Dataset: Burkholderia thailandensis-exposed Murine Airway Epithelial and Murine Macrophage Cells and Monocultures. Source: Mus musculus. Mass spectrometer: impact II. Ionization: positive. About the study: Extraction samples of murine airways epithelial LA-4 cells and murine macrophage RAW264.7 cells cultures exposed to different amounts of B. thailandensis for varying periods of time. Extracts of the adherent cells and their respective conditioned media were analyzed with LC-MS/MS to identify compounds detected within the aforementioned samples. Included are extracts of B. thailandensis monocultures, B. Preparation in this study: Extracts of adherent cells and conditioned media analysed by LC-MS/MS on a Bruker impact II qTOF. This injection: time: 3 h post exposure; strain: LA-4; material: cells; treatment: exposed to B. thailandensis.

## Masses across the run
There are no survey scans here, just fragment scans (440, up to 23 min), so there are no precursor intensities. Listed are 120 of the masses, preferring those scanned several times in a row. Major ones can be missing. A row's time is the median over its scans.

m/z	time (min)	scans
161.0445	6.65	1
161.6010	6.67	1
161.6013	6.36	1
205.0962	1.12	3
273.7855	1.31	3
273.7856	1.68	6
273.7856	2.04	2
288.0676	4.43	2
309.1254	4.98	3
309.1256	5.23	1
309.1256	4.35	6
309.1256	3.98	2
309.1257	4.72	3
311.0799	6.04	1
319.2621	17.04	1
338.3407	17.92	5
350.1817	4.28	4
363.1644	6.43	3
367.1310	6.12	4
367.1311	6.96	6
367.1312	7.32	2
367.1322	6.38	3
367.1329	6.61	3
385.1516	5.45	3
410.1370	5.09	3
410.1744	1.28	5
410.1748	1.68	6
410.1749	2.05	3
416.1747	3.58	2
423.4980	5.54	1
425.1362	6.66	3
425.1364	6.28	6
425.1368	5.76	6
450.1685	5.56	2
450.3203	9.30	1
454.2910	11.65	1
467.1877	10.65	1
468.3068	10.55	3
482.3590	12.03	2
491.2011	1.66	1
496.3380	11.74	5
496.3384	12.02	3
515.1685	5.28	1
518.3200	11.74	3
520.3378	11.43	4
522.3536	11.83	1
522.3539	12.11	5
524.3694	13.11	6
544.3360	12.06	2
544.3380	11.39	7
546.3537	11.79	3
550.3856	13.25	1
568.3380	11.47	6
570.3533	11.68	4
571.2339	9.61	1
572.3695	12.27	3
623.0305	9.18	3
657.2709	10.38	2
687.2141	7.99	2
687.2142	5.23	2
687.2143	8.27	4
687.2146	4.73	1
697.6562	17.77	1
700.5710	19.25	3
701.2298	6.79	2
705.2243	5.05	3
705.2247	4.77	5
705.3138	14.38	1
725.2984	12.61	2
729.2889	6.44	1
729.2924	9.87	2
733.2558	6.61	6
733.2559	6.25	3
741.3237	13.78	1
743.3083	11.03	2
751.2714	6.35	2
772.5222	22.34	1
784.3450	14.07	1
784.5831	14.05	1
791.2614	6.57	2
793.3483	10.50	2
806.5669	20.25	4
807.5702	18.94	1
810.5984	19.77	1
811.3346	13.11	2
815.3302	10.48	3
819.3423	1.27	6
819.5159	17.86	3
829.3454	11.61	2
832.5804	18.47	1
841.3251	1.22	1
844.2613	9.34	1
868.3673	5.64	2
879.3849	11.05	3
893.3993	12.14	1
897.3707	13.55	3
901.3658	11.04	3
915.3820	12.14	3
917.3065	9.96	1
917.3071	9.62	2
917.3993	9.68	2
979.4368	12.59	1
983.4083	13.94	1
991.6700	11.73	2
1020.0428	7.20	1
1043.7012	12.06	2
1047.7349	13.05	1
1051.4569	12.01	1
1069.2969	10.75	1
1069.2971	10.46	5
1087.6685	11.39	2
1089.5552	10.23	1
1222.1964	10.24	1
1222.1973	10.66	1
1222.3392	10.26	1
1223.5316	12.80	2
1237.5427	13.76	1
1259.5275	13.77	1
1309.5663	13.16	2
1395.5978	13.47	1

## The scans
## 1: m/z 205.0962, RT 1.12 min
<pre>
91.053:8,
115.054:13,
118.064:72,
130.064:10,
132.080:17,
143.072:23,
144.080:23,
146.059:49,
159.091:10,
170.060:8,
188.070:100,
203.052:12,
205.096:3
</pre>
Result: Fragment formulas: 188.070 C11H10NO2+, 118.064 C8H8N+. [M+H]+ of Tryptophan (C11H12N2O2); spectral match. c1ccc2[nH]cc(CC(N)C(=O)O)c2c1

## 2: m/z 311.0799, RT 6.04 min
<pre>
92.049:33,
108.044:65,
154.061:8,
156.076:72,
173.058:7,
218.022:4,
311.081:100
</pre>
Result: Assigned ions: 156.076 C6H10N3O2+, 154.061 C6H8N3O2+, 108.044 C6H6NO+, 92.049 C6H6N+. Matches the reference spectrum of Sulfadimethoxine. Formula C12H14N4O4S, ion [M+H]+, structure COc1cc(NS(=O)(=O)c2ccc(N)cc2)nc(OC)n1. Stereochemistry is not determined.

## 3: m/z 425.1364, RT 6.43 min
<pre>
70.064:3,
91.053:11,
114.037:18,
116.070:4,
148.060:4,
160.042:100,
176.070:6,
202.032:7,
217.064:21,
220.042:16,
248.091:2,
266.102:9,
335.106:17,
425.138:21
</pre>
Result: Tentatively Furbucillin, CC(C)CC(OC(=O)c1ccco1)C(=O)NC1C(=O)N2C1SC(C)(C)C2C(=O)O or a related isomer (C19H24N2O7S, [M+H]+). A better scan would help confirm this. Confidence 0.64.

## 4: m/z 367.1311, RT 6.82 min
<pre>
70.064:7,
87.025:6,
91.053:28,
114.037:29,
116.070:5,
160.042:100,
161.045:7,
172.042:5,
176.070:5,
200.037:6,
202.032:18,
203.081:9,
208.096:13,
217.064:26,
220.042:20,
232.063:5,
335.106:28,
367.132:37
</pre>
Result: Assigned ions: 160.042 C6H10NO2S+, 114.037 C5H8NS+. Likely COC(=O)C(NC(=O)Cc1ccccc1)C1NC(C(=O)O)C(C)(C)S1 (C17H22N2O5S, [M+H]+). Confidence 0.70. Likely class: Carboxylic acids and derivatives.
Candidates for C17H22N2O5S [M+H]+, with the chance of each: COC(=O)C(NC(=O)Cc1ccccc1)C1NC(C(=O)O)C(C)(C)S1 (0.70) | something else (0.30)

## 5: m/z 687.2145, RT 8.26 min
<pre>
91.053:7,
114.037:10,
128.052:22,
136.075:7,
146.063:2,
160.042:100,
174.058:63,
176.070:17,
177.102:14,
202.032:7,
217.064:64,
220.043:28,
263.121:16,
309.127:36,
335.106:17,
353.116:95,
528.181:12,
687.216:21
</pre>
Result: Fragment formulas: 353.116 C24H17O3+, 217.064 C16H9O+, 174.058 C7H12NO2S+, 160.042 C6H10NO2S+. Tentatively CC1(C)SC(C(NC(=O)Cc2ccccc2)C(=O)N2C(C(NC(=O)Cc3ccccc3)C(=O)O)SC(C)(C)C2C(=O)O)NC1C(=O)O or a related isomer (C32H38N4O9S2, [M+H]+). Confidence 0.54.

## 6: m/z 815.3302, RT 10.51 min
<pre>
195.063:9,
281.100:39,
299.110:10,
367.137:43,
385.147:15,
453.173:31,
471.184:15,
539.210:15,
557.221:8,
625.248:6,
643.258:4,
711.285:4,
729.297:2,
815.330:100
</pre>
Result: Fragments: 367.137 C18H23O8+, 281.100 C14H17O6+. Likely CC(O)CC(=O)OC(C)CC(=O)OC(C)CC(=O)OC(C)CC(=O)OC(C)CC(=O)OC(C)CC(=O)OC(C)CC(=O)OC(C)CC(=O)OC(C)CC(=O)O (C36H56O19, [M+Na]+). Confidence 0.79. Likely class: Carboxylic acids and derivatives.
Candidates for C36H56O19 [M+Na]+, with the chance of each: CC(O)CC(=O)OC(C)CC(=O)OC(C)CC(=O)OC(C)CC(=O)OC(C)CC(=O)OC(C)CC(=O)OC(C)CC(=O)OC(C)CC(=O)OC(C)CC(=O)O (0.79) | something else (0.21)

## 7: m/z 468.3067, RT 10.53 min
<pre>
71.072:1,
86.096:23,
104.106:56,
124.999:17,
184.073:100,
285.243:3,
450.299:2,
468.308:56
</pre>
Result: Peaks explained: 184.073 C5H15NO4P+, 124.999 C2H6O4P+, 104.106 C5H14NO+, 86.096 C5H12N+. Fragments are those of a lysophosphatidylcholine. Mass fits LPC 14:0, C22H46NO7P, as [M+H]+. The spectrum gives chain length, not branching or attachment site.

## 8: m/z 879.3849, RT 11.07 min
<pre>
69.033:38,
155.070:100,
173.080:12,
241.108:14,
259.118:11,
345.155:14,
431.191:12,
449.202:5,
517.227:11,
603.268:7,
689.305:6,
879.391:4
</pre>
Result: Likely CC(O)CC(=O)OC(C)CC(=O)OC(C)CC(=O)OC(C)CC(=O)OC(C)CC(=O)OC(C)CC(=O)OC(C)CC(=O)OC(C)CC(=O)OC(C)CC(=O)OC(C)CC(=O)O (C40H62O21, [M+H]+). Confidence 0.75.
Candidates for C40H62O21 [M+H]+, with the chance of each: CC(O)CC(=O)OC(C)CC(=O)OC(C)CC(=O)OC(C)CC(=O)OC(C)CC(=O)OC(C)CC(=O)OC(C)CC(=O)OC(C)CC(=O)OC(C)CC(=O)OC(C)CC(=O)O (0.75) | something else (0.25)

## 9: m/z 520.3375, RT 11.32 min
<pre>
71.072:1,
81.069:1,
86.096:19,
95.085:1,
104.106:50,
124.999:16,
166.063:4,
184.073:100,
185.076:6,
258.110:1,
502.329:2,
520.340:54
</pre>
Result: Fragment formulas: 184.073 C5H15NO4P+, 166.063 C5H13NO3P+, 124.999 C2H6O4P+, 104.106 C5H14NO+, 86.096 C5H12N+. lysophosphatidylcholine; LPC 18:2; C26H50NO7P; [M+H]+.

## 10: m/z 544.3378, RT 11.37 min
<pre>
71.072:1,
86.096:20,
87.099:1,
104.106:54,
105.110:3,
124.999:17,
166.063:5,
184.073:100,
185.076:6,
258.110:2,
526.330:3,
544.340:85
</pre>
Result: Assigned ions: 184.073 C5H15NO4P+, 166.063 C5H13NO3P+, 124.999 C2H6O4P+, 104.106 C5H14NO+, 86.096 C5H12N+. LPC 20:4, C28H50NO7P, [M+H]+; lysophosphatidylcholine by its class-specific fragments.

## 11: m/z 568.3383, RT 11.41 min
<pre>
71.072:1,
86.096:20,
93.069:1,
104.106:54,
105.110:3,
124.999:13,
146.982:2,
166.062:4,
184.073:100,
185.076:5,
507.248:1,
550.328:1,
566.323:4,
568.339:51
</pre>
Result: Lipid: LPC 22:6 (C30H50NO7P, [M+H]+).

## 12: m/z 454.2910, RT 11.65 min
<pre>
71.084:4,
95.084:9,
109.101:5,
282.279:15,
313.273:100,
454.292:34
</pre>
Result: Fragments are those of a lysophosphatidylethanolamine. Mass fits LPE 16:0, C21H44NO7P, as [M+H]+. Branching and the place of the chain on the backbone are not determined.

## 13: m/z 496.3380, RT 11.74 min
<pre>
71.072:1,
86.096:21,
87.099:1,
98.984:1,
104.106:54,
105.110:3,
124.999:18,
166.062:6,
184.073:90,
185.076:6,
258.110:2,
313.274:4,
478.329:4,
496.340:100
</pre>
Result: Assigned product ions: 184.073 C5H15NO4P+, 166.062 C5H13NO3P+, 124.999 C2H6O4P+, 104.106 C5H14NO+, 86.096 C5H12N+. Lipid: LPC 16:0 (C24H50NO7P, [M+H]+).

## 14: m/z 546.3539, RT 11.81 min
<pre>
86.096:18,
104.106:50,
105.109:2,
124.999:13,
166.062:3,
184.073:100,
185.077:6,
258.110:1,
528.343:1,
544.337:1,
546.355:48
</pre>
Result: Assigned product ions: 184.073 C5H15NO4P+, 104.106 C5H14NO+. Fragments are those of a lysophosphatidylcholine. Mass fits LPC 20:3, C28H52NO7P, as [M+H]+.

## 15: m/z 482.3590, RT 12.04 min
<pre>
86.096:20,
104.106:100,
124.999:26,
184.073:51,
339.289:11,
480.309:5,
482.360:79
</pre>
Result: Fragments: 184.073 C5H15NO4P+, 124.999 C2H6O4P+, 104.106 C5H14NO+. Likely the lipid LPC O-16:0 (C24H52NO6P, [M+H]+). Confidence 0.74.

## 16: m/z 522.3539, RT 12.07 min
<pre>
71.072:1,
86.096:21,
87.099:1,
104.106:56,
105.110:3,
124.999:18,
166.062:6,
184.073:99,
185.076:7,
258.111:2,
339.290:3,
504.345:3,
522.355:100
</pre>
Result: Fragments: 184.073 C5H15NO4P+, 104.106 C5H14NO+, 86.096 C5H12N+. lysophosphatidylcholine; LPC 18:1; C26H52NO7P; [M+H]+. The chain is known only by its carbons and double bonds.

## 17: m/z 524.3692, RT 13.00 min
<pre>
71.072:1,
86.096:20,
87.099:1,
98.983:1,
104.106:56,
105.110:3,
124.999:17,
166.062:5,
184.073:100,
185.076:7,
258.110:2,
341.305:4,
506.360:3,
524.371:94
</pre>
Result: Fragments: 184.073 C5H15NO4P+, 124.999 C2H6O4P+, 104.106 C5H14NO+, 86.096 C5H12N+. lysophosphatidylcholine; LPC 18:0; C26H54NO7P; [M+H]+. Branching and the place of the chain on the backbone are not determined.

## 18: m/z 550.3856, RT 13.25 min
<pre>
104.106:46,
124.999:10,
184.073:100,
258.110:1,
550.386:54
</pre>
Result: Peaks explained: 184.073 C5H15NO4P+, 124.999 C2H6O4P+, 104.106 C5H14NO+. Lipid LPC 20:1 (C28H56NO7P, [M+H]+); chains and positions are not fixed. Confidence 0.93.

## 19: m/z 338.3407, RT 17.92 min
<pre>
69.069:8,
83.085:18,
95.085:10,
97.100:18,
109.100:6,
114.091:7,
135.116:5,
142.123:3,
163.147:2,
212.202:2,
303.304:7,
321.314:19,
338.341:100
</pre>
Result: Assigned product ions: 321.314 C22H41O+, 97.100 C7H13+, 83.085 C6H11+. [M+H]+ of C22H43NO. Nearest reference: FA 22:1 amide; the fit is partial.

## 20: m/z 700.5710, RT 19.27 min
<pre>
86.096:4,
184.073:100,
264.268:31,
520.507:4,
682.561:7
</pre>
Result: [M+H]+ of HexCer 18:1;O2/16:0, C40H77NO8 (rule-based lipid annotation). Double-bond positions are not determined.

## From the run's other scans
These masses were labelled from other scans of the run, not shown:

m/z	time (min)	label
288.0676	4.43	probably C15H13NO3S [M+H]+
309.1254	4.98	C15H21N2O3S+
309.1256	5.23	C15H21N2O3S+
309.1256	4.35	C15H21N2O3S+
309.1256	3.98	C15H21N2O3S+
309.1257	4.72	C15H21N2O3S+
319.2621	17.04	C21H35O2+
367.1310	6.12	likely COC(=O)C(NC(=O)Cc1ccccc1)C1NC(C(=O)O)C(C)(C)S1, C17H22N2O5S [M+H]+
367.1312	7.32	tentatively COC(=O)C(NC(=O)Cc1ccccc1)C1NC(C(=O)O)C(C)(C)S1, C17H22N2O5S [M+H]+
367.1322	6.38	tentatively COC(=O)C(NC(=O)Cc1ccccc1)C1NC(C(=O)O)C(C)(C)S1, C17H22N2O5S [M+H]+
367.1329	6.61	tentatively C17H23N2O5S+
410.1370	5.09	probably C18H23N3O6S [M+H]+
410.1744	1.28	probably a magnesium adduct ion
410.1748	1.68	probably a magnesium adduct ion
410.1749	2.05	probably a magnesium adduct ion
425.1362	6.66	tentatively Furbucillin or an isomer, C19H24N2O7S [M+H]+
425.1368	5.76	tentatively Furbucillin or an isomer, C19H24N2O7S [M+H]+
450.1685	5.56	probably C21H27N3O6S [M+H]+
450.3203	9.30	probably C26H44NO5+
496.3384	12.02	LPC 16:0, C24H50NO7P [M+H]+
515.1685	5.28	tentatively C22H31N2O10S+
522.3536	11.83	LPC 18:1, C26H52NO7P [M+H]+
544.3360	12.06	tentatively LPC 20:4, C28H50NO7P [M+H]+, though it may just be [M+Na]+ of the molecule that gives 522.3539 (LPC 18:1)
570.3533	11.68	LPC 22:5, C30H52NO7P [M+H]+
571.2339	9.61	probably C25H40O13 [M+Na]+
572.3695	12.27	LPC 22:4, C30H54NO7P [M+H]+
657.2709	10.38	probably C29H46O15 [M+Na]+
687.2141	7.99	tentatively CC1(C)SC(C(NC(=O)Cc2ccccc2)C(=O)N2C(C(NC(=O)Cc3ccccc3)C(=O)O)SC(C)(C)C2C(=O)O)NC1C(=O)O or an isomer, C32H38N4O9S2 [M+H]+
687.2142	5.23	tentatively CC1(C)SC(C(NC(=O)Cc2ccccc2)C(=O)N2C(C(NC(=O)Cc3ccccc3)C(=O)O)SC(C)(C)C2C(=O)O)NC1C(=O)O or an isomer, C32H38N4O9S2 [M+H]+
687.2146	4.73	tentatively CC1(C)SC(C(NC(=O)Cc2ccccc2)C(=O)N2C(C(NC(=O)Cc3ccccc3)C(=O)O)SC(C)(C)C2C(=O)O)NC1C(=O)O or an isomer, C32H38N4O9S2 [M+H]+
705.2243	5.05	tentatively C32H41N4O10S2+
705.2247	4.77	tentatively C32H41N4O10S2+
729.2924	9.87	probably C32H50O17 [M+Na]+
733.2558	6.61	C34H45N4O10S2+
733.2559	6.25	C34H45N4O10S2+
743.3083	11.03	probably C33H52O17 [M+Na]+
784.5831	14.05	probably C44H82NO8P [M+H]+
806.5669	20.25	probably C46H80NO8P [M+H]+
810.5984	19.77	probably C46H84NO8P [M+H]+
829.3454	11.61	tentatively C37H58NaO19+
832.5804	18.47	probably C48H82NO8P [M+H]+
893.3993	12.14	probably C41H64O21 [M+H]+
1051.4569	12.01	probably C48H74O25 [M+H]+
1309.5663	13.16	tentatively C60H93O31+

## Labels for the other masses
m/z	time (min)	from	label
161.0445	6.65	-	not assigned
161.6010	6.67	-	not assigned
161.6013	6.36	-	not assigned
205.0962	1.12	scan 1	putatively Tryptophan, C11H12N2O2 [M+H]+
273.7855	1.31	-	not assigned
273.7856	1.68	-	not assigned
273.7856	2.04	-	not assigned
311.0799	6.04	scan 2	putatively Sulfadimethoxine, C12H14N4O4S [M+H]+, often an added standard
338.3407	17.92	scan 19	tentatively FA 22:1 amide or an isomer, C22H43NO [M+H]+, usually a lab contaminant
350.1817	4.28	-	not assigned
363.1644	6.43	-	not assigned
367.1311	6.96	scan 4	likely COC(=O)C(NC(=O)Cc1ccccc1)C1NC(C(=O)O)C(C)(C)S1, C17H22N2O5S [M+H]+
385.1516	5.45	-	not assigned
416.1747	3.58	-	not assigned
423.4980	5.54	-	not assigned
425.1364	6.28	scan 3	tentatively Furbucillin or an isomer, C19H24N2O7S [M+H]+
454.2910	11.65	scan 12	LPE 16:0, C21H44NO7P [M+H]+
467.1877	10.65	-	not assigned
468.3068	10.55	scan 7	LPC 14:0, C22H46NO7P [M+H]+
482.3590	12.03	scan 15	likely LPC O-16:0, C24H52NO6P [M+H]+
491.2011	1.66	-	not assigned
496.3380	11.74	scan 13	LPC 16:0, C24H50NO7P [M+H]+
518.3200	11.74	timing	probably [M+Na]+ of the molecule that gives 496.3380 (LPC 16:0)
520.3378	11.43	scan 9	LPC 18:2, C26H50NO7P [M+H]+
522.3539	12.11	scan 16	LPC 18:1, C26H52NO7P [M+H]+
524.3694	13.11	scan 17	LPC 18:0, C26H54NO7P [M+H]+
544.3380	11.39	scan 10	LPC 20:4, C28H50NO7P [M+H]+
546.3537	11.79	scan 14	LPC 20:3, C28H52NO7P [M+H]+
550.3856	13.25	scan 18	LPC 20:1, C28H56NO7P [M+H]+
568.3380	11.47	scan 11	LPC 22:6, C30H50NO7P [M+H]+
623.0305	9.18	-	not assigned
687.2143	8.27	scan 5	tentatively CC1(C)SC(C(NC(=O)Cc2ccccc2)C(=O)N2C(C(NC(=O)Cc3ccccc3)C(=O)O)SC(C)(C)C2C(=O)O)NC1C(=O)O or an isomer, C32H38N4O9S2 [M+H]+
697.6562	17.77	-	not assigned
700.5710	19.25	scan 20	HexCer 18:1;O2/16:0, C40H77NO8 [M+H]+
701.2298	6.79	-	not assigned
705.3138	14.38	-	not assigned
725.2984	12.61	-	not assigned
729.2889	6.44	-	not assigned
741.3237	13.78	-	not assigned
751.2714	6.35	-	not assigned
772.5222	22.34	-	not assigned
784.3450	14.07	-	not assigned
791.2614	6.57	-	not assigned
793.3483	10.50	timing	probably [M+H]+ of the molecule that gives 815.3302 (C36H56O19), usually a lab contaminant
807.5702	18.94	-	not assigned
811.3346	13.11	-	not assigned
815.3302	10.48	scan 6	likely CC(O)CC(=O)OC(C)CC(=O)OC(C)CC(=O)OC(C)CC(=O)OC(C)CC(=O)OC(C)CC(=O)OC(C)CC(=O)OC(C)CC(=O)OC(C)CC(=O)O, C36H56O19 [M+Na]+, usually a lab contaminant
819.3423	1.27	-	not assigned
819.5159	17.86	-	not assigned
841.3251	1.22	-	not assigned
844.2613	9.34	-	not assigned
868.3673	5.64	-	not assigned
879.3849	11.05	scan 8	likely CC(O)CC(=O)OC(C)CC(=O)OC(C)CC(=O)OC(C)CC(=O)OC(C)CC(=O)OC(C)CC(=O)OC(C)CC(=O)OC(C)CC(=O)OC(C)CC(=O)OC(C)CC(=O)O, C40H62O21 [M+H]+
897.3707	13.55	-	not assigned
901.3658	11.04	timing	probably [M+Na]+ of the molecule that gives 879.3849 (C40H62O21)
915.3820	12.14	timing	probably [M+Na]+ of the molecule that gives 893.3993 (C41H64O21)
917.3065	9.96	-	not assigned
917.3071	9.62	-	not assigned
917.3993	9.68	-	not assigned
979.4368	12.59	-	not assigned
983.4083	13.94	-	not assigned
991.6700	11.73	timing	probably [2M+H]+ of the molecule that gives 496.3380 (LPC 16:0)
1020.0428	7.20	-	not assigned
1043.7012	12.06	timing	probably [2M+H]+ of the molecule that gives 522.3539 (LPC 18:1)
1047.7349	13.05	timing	probably [2M+H]+ of the molecule that gives 524.3694 (LPC 18:0)
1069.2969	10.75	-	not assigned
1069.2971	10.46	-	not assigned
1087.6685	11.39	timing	probably [2M+H]+ of the molecule that gives 544.3380 (LPC 20:4)
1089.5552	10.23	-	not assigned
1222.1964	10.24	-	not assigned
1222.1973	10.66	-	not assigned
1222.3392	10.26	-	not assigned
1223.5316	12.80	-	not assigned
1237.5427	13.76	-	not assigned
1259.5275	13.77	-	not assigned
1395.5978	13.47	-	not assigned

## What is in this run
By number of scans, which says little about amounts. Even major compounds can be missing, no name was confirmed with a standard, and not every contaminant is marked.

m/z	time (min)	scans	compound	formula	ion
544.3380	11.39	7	LPC 20:4	C28H50NO7P	[M+H]+
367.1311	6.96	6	likely COC(=O)C(NC(=O)Cc1ccccc1)C1NC(C(=O)O)C(C)(C)S1	C17H22N2O5S	[M+H]+
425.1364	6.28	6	tentatively Furbucillin or an isomer	C19H24N2O7S	[M+H]+
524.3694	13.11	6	LPC 18:0	C26H54NO7P	[M+H]+
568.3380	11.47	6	LPC 22:6	C30H50NO7P	[M+H]+
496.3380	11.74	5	LPC 16:0	C24H50NO7P	[M+H]+
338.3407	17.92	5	tentatively FA 22:1 amide or an isomer, usually a lab contaminant	C22H43NO	[M+H]+
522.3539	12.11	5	LPC 18:1	C26H52NO7P	[M+H]+
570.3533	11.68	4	LPC 22:5	C30H52NO7P	[M+H]+
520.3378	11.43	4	LPC 18:2	C26H50NO7P	[M+H]+
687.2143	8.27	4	tentatively CC1(C)SC(C(NC(=O)Cc2ccccc2)C(=O)N2C(C(NC(=O)Cc3ccccc3)C(=O)O)SC(C)(C)C2C(=O)O)NC1C(=O)O or an isomer	C32H38N4O9S2	[M+H]+
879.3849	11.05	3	likely CC(O)CC(=O)OC(C)CC(=O)OC(C)CC(=O)OC(C)CC(=O)OC(C)CC(=O)OC(C)CC(=O)OC(C)CC(=O)OC(C)CC(=O)OC(C)CC(=O)OC(C)CC(=O)O	C40H62O21	[M+H]+
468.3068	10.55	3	LPC 14:0	C22H46NO7P	[M+H]+
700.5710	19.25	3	HexCer 18:1;O2/16:0	C40H77NO8	[M+H]+
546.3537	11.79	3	LPC 20:3	C28H52NO7P	[M+H]+
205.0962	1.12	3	putatively Tryptophan	C11H12N2O2	[M+H]+
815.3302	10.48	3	likely CC(O)CC(=O)OC(C)CC(=O)OC(C)CC(=O)OC(C)CC(=O)OC(C)CC(=O)OC(C)CC(=O)OC(C)CC(=O)OC(C)CC(=O)OC(C)CC(=O)O, usually a lab contaminant	C36H56O19	[M+Na]+
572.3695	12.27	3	LPC 22:4	C30H54NO7P	[M+H]+
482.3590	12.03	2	likely LPC O-16:0	C24H52NO6P	[M+H]+
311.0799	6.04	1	putatively Sulfadimethoxine, often an added standard	C12H14N4O4S	[M+H]+
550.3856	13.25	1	LPC 20:1	C28H56NO7P	[M+H]+
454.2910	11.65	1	LPE 16:0	C21H44NO7P	[M+H]+